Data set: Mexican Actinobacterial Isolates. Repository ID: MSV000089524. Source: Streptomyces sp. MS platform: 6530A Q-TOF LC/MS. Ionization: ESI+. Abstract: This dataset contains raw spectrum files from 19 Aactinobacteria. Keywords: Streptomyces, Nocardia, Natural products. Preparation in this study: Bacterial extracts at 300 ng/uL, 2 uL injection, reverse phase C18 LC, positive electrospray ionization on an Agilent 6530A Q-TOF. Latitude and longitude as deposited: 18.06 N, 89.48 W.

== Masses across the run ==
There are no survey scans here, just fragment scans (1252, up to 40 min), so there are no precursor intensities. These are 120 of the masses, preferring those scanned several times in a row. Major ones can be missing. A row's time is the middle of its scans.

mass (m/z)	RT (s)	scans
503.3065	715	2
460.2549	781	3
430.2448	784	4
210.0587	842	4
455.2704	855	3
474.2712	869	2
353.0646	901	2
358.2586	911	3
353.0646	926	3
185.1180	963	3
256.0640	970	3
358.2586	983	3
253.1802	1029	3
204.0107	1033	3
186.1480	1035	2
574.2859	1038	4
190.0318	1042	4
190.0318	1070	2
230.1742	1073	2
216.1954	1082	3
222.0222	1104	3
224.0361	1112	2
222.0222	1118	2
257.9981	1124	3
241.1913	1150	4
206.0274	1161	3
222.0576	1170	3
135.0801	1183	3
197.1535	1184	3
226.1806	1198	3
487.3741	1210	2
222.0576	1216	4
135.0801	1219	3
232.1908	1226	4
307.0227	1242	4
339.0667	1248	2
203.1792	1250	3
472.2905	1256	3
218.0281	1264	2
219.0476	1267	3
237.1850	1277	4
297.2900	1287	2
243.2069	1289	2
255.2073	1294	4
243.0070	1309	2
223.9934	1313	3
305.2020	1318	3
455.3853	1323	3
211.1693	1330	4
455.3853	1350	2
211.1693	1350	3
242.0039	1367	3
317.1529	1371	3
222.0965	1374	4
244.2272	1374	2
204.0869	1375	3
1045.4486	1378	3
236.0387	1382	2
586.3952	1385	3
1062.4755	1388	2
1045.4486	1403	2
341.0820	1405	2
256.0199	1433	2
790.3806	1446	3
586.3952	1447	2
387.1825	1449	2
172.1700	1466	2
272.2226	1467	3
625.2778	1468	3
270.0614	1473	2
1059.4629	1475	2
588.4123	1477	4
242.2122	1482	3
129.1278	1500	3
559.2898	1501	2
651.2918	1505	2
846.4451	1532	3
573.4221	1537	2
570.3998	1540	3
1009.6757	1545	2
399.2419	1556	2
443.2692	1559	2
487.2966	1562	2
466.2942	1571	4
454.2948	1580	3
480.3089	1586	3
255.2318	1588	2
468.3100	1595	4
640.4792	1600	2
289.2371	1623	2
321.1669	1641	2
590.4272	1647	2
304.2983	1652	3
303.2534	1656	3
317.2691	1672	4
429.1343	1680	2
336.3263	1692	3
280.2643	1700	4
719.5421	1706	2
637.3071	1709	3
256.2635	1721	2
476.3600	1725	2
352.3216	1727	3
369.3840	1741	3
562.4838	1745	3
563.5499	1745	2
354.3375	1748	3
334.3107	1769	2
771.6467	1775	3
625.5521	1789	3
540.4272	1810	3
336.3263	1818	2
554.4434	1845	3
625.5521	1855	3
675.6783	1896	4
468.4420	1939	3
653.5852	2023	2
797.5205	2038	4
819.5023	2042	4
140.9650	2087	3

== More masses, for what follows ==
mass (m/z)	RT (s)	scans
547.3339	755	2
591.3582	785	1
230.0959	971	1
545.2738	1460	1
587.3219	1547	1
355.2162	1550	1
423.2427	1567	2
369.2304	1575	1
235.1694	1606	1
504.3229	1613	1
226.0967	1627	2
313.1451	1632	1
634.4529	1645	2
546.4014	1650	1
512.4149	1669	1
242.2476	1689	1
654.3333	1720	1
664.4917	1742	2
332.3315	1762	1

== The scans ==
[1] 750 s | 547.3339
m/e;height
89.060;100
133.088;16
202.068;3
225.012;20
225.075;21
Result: Likely dodecaethylene glycol, OCCOCCOCCOCCOCCOCCOCCOCCOCCOCCOCCOCCO (C24H50O13, [M+H]+). Confidence 0.89.
Peak formulas, by exact mass: 89.060 = C4H9O2+; 225.075 = C11H13O5+
Chance of each structure for C24H50O13 [M+H]+: dodecaethylene glycol, OCCOCCOCCOCCOCCOCCOCCOCCOCCOCCOCCOCCO: 89%; other: 11%

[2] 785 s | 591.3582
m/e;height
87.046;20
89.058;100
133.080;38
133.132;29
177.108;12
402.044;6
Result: [M+H]+ of C26H54O14; a weak lead is HO-PEG13-OH, OCCOCCOCCOCCOCCOCCOCCOCCOCCOCCOCCOCCOCCO or something close to it. Confidence 0.50.
Peak formulas, by exact mass: 87.046 = C4H7O2+; 89.058 = C4H9O2+
Chance of each structure for C26H54O14 [M+H]+: HO-PEG13-OH, OCCOCCOCCOCCOCCOCCOCCOCCOCCOCCOCCOCCOCCO: 49%; other: 51%

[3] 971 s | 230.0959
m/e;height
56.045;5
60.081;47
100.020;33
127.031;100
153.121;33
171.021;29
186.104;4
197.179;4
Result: Level 3: C9H16N3O2S | [M]+ | Ergothioneine or isomer | C(=O)(O)C(Cc1c[nH]c(=S)[nH]1)[N+](C)(C)C.
Peak formulas, by exact mass: 60.081 = C3H10N+ (C6H6N2O2S lost); 127.031 = C5H7N2S+ (C4H9NO2 lost); 171.021 = C6H7N2O2S+ (C3H9N lost); 186.104 = C8H16N3S+ (CO2 lost)

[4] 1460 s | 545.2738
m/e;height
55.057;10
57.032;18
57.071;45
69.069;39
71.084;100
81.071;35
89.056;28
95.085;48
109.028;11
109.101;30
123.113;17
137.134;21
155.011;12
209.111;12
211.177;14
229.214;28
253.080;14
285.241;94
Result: Tentatively the lipid LPI 14:0 (C23H45O12P, [M+H]+). Confidence 0.64.
Peak formulas, by exact mass: 57.032 = C3H5O+; 57.071 = C4H9+; 69.069 = C5H9+; 71.084 = C5H11+; 81.071 = C6H9+; 95.085 = C7H11+; 109.028 = C6H5O2+; 109.101 = C8H13+; 137.134 = C10H17+; 229.214 = C14H29O2+; 253.080 = C9H18O6P+; 285.241 = C17H33O3+

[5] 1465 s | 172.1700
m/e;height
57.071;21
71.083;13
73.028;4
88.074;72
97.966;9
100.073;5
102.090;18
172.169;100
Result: Likely Decanamide, CCCCCCCCCC(N)=O (C10H21NO, [M+H]+). Confidence 0.71.
Peak formulas, by exact mass: 57.071 = C4H9+ (C6H13NO lost); 88.074 = C4H10NO+ (C6H12 lost); 102.090 = C5H12NO+ (C5H10 lost); 172.169 = precursor
Chance of each structure for C10H21NO [M+H]+: Decanamide, CCCCCCCCCC(N)=O: 71%; other: 29%

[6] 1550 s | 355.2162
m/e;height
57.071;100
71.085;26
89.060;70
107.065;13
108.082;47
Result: [M+H]+ of C16H34O6S; a weak lead is 2-(2-dodecoxyethoxy)ethyl hydrogen sulfate, CCCCCCCCCCCCOCCOCCOS(=O)(=O)O or something close to it. A better scan would help confirm this. Confidence 0.64.
Peak formulas, by exact mass: 57.071 = C4H9+; 71.085 = C5H11+; 89.060 = C4H9O2+

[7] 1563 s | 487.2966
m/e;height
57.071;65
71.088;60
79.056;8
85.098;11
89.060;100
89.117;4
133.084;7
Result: [M+H]+ of C22H46O9S; a weak lead is C12-alkyl-5-ethoxy-sulfate, CCCCCCCCCCCCOCCOCCOCCOCCOCCOS(=O)(=O)O or something close to it. A better scan would help confirm this. Confidence 0.60.
Peak formulas, by exact mass: 57.071 = C4H9+; 79.056 = C6H7+; 89.060 = C4H9O2+; 133.084 = C6H13O3+

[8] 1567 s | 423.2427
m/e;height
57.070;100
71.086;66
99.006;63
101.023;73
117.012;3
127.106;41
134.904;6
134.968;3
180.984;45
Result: [M+H]+ of C20H38O7S; a weak lead is Docusate, CCCCC(CC)COC(=O)CC(C(=O)OCC(CC)CCCC)S(=O)(=O)O or something close to it. Confidence 0.62.
Peak formulas, by exact mass: 57.070 = C4H9+; 71.086 = C5H11+; 99.006 = C4H3O3+; 101.023 = C4H5O3+
Chance of each structure for C20H38O7S [M+H]+: Docusate, CCCCC(CC)COC(=O)CC(C(=O)OCC(CC)CCCC)S(=O)(=O)O: 45%; 1,4-dioctoxy-1,4-dioxobutane-2-sulfonic acid, CCCCCCCCOC(=O)CC(C(=O)OCCCCCCCC)S(=O)(=O)O: 9%; 3,4-bis(2-ethylhexoxy)-1,4-dioxobutane-1-sulfonic acid, CCCCC(CC)COC(=O)C(CC(=O)S(=O)(=O)O)OCC(CC)CCCC: 6%; 1,4-di(octan-3-yloxy)-1,4-dioxobutane-2-sulfonic acid, CCCCCC(CC)OC(=O)CC(C(=O)OC(CC)CCCCC)S(=O)(=O)O: 4%; 1,4-bis(6-methylheptoxy)-1,4-dioxobutane-2-sulfonic acid, CC(C)CCCCCOC(=O)CC(C(=O)OCCCCCC(C)C)S(=O)(=O)O: 3%; other: 33%

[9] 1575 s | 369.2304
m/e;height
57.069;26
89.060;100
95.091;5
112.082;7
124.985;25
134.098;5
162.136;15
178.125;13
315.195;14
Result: [M+H]+ of C17H36O6S; a weak lead is 2-(2-tridecoxyethoxy)ethyl hydrogen sulfate, CCCCCCCCCCCCCOCCOCCOS(=O)(=O)O or something close to it. Confidence 0.55. Class: Organic sulfuric acids and derivatives. A better scan would help confirm this.
Peak formulas, by exact mass: 57.069 = C4H9+; 89.060 = C4H9O2+; 315.195 = C17H31O3S+ (3 H2O lost)

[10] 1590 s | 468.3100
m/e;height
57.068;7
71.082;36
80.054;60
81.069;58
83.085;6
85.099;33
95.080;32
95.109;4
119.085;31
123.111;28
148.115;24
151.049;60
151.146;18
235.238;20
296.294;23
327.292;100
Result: [M+H]+ of LPE 17:0, C22H46NO7P (rule-based lipid annotation).
Peak formulas, by exact mass: 57.068 = C4H9+; 81.069 = C6H9+; 83.085 = C6H11+; 119.085 = C9H11+; 296.294 = C19H38NO+ (C3H9O6P lost); 327.292 = C20H39O3+ (C2H8NO4P lost)

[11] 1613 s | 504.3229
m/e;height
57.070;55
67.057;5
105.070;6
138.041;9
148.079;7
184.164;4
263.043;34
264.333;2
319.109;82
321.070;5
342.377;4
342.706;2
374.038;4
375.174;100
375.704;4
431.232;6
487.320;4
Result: Tentatively CC(C)(C)c1cc2c(c(C(C)(C)C)c1)OP(=O)(O)Oc1c(cc(C(C)(C)C)cc1C(C)(C)C)C2 (C29H43O4P, [M+NH4]+). Confidence 0.56.
Peak formulas, by exact mass: 57.070 = C4H9+; 105.070 = C8H9+; 319.109 = C17H20O4P+ (C12H27N lost); 375.174 = C21H28O4P+ (C8H19N lost); 431.232 = C25H36O4P+ (C4H11N lost)
Chance of each structure for C29H43O4P [M+NH4]+: CC(C)(C)c1cc2c(c(C(C)(C)C)c1)OP(=O)(O)Oc1c(cc(C(C)(C)C)cc1C(C)(C)C)C2: 56%; other: 44%

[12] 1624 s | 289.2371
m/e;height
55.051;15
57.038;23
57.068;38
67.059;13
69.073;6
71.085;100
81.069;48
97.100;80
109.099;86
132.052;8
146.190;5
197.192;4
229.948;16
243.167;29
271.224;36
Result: Probably MG 13:0, C16H32O4, as [M+H]+. Confidence 0.79.
Peak formulas, by exact mass: 57.068 = C4H9+; 71.085 = C5H11+; 81.069 = C6H9+; 97.100 = C7H13+ (C9H20O4 lost); 197.192 = C13H25O+ (C3H8O3 lost); 271.224 = C16H31O3+ (H2O lost)

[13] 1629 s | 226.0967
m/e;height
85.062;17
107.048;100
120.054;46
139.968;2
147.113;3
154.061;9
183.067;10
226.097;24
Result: Best structure, with high confidence: Drometrizole, Cc1ccc(O)c(-n2nc3ccccc3n2)c1 (C13H11N3O, [M+H]+). Confidence 0.92. Class: Azoles.
Peak formulas, by exact mass: 107.048 = C7H7O+ (C6H5N3 lost); 120.054 = C6H6N3+ (C7H6O lost); 226.097 = precursor
Chance of each structure for C13H11N3O [M+H]+: Drometrizole, Cc1ccc(O)c(-n2nc3ccccc3n2)c1: 92%; other: 8%

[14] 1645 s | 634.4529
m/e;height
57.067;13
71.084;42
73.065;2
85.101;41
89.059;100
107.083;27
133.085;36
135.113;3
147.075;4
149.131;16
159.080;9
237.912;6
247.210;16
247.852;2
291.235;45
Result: Nonoxynol-9, CCCCCCCCCc1ccc(OCCOCCOCCOCCOCCOCCOCCOCCOCCO)cc1 or a close isomer (C33H60O10, [M+NH4]+). Confidence 0.92.
Peak formulas, by exact mass: 71.084 = C5H11+; 85.101 = C6H13+; 89.059 = C4H9O2+; 133.085 = C6H13O3+; 149.131 = C11H17+; 159.080 = C11H11O+
Chance of each structure for C33H60O10 [M+NH4]+: Nonoxynol-9, CCCCCCCCCc1ccc(OCCOCCOCCOCCOCCOCCOCCOCCOCCO)cc1: 33%; CCCCCCC(C)(C)c1ccc(OCCOCCOCCOCCOCCOCCOCCOCCOCCO)cc1: 8%; CCC(C)CC(C)(CC)c1ccc(OCCOCCOCCOCCOCCOCCOCCOCCOCCO)cc1: 6%; CCC(C)CCC(CC)c1ccc(OCCOCCOCCOCCOCCOCCOCCOCCOCCO)cc1: 6%; other: 47%

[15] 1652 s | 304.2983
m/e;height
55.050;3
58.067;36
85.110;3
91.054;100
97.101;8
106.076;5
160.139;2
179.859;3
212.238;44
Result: Benzododecinium, CCCCCCCCCCCC[N+](C)(C)Cc1ccccc1 or a close isomer (C21H38N, [M]+). Confidence 0.96.
Peak formulas, by exact mass: 91.054 = C7H7+; 97.101 = C7H13+; 212.238 = C14H30N+ (C7H8 lost)

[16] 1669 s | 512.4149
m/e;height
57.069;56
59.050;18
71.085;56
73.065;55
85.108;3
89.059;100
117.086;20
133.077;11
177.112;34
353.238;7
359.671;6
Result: [M+NH4]+ of C26H54O8; a weak lead is Dodecylheptaglycol, CCCCCCCCCCCCOCCOCCOCCOCCOCCOCCOCCO or something close to it. Confidence 0.50.
Peak formulas, by exact mass: 57.069 = C4H9+; 59.050 = C3H7O+; 71.085 = C5H11+; 73.065 = C4H9O+; 89.059 = C4H9O2+; 177.112 = C8H17O4+

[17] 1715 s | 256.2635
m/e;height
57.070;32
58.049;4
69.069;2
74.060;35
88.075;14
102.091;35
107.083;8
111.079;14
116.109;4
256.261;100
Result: [M+H]+ of C16H33NO; probably Palmitamide, CCCCCCCCCCCCCCCC(N)=O or a near isomer. Confidence 0.85.
Peak formulas, by exact mass: 57.070 = C4H9+ (C12H25NO lost); 69.069 = C5H9+ (C11H25NO lost); 74.060 = C3H8NO+ (C13H26 lost); 88.075 = C4H10NO+ (C12H24 lost); 102.091 = C5H12NO+ (C11H22 lost); 111.079 = C7H11O+; 256.261 = precursor

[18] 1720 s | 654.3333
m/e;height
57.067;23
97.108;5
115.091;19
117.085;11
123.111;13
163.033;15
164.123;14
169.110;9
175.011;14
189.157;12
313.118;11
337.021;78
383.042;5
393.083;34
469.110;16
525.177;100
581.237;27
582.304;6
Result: Tentatively CC(C)(C)c1ccc(OP2(=O)OCC3(CO2)COP(=O)(Oc2ccc(C(C)(C)C)cc2C(C)(C)C)OC3)c(C(C)(C)C)c1 (C33H50O8P2, [M+NH4]+). A better scan would help confirm this. Confidence 0.61.
Peak formulas, by exact mass: 313.118 = C15H22O5P+; 383.042 = C16H17O7P2+; 393.083 = C15H23O8P2+; 525.177 = C25H35O8P2+ (C8H19N lost); 581.237 = C29H43O8P2+ (C4H11N lost)
Chance of each structure for C33H50O8P2 [M+NH4]+: CC(C)(C)c1ccc(OP2(=O)OCC3(CO2)COP(=O)(Oc2ccc(C(C)(C)C)cc2C(C)(C)C)OC3)c(C(C)(C)C)c1: 61%; other: 39%

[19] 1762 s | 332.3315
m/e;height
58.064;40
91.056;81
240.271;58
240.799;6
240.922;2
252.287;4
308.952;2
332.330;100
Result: [M]+ of C23H42N; a weak lead is Benzyl-dimethyl-tetradecylammonium, CCCCCCCCCCCCCC[N+](C)(C)Cc1ccccc1 or something close to it. Confidence 0.69.
Peak formulas, by exact mass: 58.064 = C3H8N+; 91.056 = C7H7+; 240.271 = C16H34N+ (C7H8 lost); 332.330 = precursor

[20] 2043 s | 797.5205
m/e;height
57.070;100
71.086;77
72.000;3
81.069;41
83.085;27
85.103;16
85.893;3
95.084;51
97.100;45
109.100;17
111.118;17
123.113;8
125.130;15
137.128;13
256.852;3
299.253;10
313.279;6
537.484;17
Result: [M+H]+ of PI 31:0, C40H77O13P. Confidence 0.94.
Peak formulas, by exact mass: 57.070 = C4H9+; 71.086 = C5H11+; 81.069 = C6H9+; 83.085 = C6H11+; 95.084 = C7H11+; 97.100 = C7H13+; 109.100 = C8H13+; 111.118 = C8H15+

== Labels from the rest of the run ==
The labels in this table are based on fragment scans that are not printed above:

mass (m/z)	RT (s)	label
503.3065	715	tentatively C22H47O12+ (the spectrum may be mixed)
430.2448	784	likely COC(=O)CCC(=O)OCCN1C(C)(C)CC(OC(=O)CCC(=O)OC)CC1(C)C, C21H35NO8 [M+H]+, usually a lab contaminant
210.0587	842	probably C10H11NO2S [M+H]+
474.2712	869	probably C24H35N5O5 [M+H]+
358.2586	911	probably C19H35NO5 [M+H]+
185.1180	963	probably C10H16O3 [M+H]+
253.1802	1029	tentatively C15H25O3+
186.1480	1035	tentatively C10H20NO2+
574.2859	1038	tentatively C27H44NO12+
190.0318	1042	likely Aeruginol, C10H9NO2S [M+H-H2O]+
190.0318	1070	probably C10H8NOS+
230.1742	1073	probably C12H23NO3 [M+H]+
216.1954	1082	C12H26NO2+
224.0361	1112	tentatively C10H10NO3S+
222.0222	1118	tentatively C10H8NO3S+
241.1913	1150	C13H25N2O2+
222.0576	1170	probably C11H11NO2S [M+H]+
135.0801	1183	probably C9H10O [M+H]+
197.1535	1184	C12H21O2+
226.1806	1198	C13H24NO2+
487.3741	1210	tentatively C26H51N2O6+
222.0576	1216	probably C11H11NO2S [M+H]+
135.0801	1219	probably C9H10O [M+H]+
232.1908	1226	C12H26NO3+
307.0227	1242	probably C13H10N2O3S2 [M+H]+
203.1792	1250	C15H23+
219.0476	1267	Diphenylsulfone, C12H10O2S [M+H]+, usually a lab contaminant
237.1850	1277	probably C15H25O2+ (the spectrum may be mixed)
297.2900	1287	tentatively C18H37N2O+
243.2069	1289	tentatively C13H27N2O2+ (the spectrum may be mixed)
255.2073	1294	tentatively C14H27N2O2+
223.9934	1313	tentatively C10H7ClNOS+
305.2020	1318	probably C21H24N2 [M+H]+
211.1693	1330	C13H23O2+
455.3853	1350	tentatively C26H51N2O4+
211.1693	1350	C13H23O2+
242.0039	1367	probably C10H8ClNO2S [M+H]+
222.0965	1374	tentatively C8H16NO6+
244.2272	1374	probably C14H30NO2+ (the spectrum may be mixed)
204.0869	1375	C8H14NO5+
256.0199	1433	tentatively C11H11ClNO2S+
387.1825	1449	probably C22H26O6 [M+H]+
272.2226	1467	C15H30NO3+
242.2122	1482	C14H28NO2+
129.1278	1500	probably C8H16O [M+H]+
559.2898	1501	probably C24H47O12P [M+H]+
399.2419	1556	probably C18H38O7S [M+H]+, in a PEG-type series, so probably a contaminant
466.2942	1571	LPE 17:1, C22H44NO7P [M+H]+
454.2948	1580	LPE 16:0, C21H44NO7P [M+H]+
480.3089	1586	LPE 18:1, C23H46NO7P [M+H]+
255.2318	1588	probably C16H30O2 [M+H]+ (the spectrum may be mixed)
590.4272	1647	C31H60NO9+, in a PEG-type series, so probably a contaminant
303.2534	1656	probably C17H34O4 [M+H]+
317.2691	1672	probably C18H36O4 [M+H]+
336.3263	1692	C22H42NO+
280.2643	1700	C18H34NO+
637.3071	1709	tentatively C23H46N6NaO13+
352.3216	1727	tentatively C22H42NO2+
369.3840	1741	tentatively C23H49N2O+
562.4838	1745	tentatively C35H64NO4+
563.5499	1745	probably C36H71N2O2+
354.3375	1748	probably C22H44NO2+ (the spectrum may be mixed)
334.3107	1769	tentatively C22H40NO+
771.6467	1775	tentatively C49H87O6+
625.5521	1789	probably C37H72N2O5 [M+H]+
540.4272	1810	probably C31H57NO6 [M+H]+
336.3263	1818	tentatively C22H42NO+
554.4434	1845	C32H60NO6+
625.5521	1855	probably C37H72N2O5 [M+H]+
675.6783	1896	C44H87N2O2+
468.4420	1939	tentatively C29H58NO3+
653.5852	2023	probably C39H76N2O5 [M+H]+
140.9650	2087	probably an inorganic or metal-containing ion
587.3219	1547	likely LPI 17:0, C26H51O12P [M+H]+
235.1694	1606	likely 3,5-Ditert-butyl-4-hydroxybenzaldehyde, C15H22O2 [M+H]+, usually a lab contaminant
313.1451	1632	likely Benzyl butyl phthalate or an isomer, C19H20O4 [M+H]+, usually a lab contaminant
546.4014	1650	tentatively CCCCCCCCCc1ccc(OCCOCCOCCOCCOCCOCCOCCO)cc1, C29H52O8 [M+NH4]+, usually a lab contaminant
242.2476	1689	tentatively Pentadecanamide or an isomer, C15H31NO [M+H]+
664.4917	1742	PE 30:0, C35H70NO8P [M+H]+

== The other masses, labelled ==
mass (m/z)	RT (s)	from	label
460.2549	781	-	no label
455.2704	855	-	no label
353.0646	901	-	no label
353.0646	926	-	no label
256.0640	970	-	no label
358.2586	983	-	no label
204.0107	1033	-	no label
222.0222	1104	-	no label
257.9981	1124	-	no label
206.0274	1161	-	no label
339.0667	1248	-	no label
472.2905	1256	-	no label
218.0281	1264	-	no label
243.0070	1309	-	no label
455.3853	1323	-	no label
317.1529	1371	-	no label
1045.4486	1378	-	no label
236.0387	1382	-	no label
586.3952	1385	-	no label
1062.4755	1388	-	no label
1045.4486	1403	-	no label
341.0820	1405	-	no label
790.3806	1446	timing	probably [2M+NH4]+ of the molecule that gives 387.1825 (C22H26O6)
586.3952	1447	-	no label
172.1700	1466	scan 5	likely Decanamide, C10H21NO [M+H]+
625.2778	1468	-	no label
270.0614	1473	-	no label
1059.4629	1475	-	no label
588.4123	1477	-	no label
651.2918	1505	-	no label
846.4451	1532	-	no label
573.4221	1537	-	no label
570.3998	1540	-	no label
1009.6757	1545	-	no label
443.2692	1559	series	likely an ethoxylated polymer, one of a series with steps of C2H4O
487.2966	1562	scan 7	tentatively C12-alkyl-5-ethoxy-sulfate or an isomer, C22H46O9S [M+H]+, usually a lab contaminant
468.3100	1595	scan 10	LPE 17:0, C22H46NO7P [M+H]+
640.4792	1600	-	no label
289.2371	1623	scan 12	likely MG 13:0, C16H32O4 [M+H]+, often an added standard
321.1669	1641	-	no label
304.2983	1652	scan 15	Benzododecinium or an isomer, C21H38N [M]+, usually a lab contaminant
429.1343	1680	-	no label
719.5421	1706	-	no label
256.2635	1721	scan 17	likely Palmitamide or an isomer, C16H33NO [M+H]+, usually a lab contaminant
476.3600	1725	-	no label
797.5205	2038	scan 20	PI 31:0, C40H77O13P [M+H]+
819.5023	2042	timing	probably [M+Na]+ of the molecule that gives 797.5205 (PI 31:0)
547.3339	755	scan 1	likely dodecaethylene glycol, C24H50O13 [M+H]+, usually a lab contaminant
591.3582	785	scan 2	tentatively HO-PEG13-OH or an isomer, C26H54O14 [M+H]+, usually a lab contaminant
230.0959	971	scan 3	tentatively Ergothioneine or an isomer, C9H16N3O2S [M]+
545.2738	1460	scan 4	tentatively LPI 14:0, C23H45O12P [M+H]+
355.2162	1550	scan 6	tentatively 2-(2-dodecoxyethoxy)ethyl hydrogen sulfate or an isomer, C16H34O6S [M+H]+, usually a lab contaminant
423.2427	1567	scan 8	tentatively Docusate or an isomer, C20H38O7S [M+H]+, usually a lab contaminant
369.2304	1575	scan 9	tentatively 2-(2-tridecoxyethoxy)ethyl hydrogen sulfate or an isomer, C17H36O6S [M+H]+, usually a lab contaminant
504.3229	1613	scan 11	tentatively CC(C)(C)c1cc2c(c(C(C)(C)C)c1)OP(=O)(O)Oc1c(cc(C(C)(C)C)cc1C(C)(C)C)C2, C29H43O4P [M+NH4]+, usually a lab contaminant
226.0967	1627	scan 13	Drometrizole, C13H11N3O [M+H]+, usually a lab contaminant
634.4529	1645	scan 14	Nonoxynol-9 or an isomer, C33H60O10 [M+NH4]+, usually a lab contaminant
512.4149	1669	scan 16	tentatively Dodecylheptaglycol or an isomer, C26H54O8 [M+NH4]+, usually a lab contaminant
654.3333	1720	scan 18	tentatively CC(C)(C)c1ccc(OP2(=O)OCC3(CO2)COP(=O)(Oc2ccc(C(C)(C)C)cc2C(C)(C)C)OC3)c(C(C)(C)C)c1, C33H50O8P2 [M+NH4]+, usually a lab contaminant
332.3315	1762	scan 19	tentatively Benzyl-dimethyl-tetradecylammonium or an isomer, C23H42N [M]+, usually a lab contaminant

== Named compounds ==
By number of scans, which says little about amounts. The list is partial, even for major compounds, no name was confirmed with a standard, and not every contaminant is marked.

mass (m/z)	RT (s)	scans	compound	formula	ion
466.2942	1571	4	LPE 17:1	C22H44NO7P	[M+H]+
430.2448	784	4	likely COC(=O)CCC(=O)OCCN1C(C)(C)CC(OC(=O)CCC(=O)OC)CC1(C)C, usually a lab contaminant	C21H35NO8	[M+H]+
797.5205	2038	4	PI 31:0	C40H77O13P	[M+H]+
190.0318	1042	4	likely Aeruginol	C10H9NO2S	[M+H-H2O]+
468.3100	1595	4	LPE 17:0	C22H46NO7P	[M+H]+
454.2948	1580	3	LPE 16:0	C21H44NO7P	[M+H]+
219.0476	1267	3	Diphenylsulfone, usually a lab contaminant	C12H10O2S	[M+H]+
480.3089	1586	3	LPE 18:1	C23H46NO7P	[M+H]+
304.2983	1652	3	Benzododecinium or an isomer, usually a lab contaminant	C21H38N	[M]+
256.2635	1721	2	likely Palmitamide or an isomer, usually a lab contaminant	C16H33NO	[M+H]+
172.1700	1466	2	likely Decanamide	C10H21NO	[M+H]+
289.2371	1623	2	likely MG 13:0, often an added standard	C16H32O4	[M+H]+
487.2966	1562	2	tentatively C12-alkyl-5-ethoxy-sulfate or an isomer, usually a lab contaminant	C22H46O9S	[M+H]+
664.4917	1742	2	PE 30:0	C35H70NO8P	[M+H]+
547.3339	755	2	likely dodecaethylene glycol, usually a lab contaminant	C24H50O13	[M+H]+
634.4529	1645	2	Nonoxynol-9 or an isomer, usually a lab contaminant	C33H60O10	[M+NH4]+
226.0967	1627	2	Drometrizole, usually a lab contaminant	C13H11N3O	[M+H]+
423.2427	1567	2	tentatively Docusate or an isomer, usually a lab contaminant	C20H38O7S	[M+H]+
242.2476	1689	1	tentatively Pentadecanamide or an isomer	C15H31NO	[M+H]+
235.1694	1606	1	likely 3,5-Ditert-butyl-4-hydroxybenzaldehyde, usually a lab contaminant	C15H22O2	[M+H]+
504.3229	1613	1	tentatively CC(C)(C)c1cc2c(c(C(C)(C)C)c1)OP(=O)(O)Oc1c(cc(C(C)(C)C)cc1C(C)(C)C)C2, usually a lab contaminant	C29H43O4P	[M+NH4]+
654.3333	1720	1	tentatively CC(C)(C)c1ccc(OP2(=O)OCC3(CO2)COP(=O)(Oc2ccc(C(C)(C)C)cc2C(C)(C)C)OC3)c(C(C)(C)C)c1, usually a lab contaminant	C33H50O8P2	[M+NH4]+
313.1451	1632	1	likely Benzyl butyl phthalate or an isomer, usually a lab contaminant	C19H20O4	[M+H]+
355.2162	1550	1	tentatively 2-(2-dodecoxyethoxy)ethyl hydrogen sulfate or an isomer, usually a lab contaminant	C16H34O6S	[M+H]+
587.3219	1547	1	likely LPI 17:0	C26H51O12P	[M+H]+
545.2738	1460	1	tentatively LPI 14:0	C23H45O12P	[M+H]+
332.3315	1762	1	tentatively Benzyl-dimethyl-tetradecylammonium or an isomer, usually a lab contaminant	C23H42N	[M]+
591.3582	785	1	tentatively HO-PEG13-OH or an isomer, usually a lab contaminant	C26H54O14	[M+H]+
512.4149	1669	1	tentatively Dodecylheptaglycol or an isomer, usually a lab contaminant	C26H54O8	[M+NH4]+
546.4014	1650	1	tentatively CCCCCCCCCc1ccc(OCCOCCOCCOCCOCCOCCOCCO)cc1, usually a lab contaminant	C29H52O8	[M+NH4]+
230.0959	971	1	tentatively Ergothioneine or an isomer	C9H16N3O2S	[M]+
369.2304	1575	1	tentatively 2-(2-tridecoxyethoxy)ethyl hydrogen sulfate or an isomer, usually a lab contaminant	C17H36O6S	[M+H]+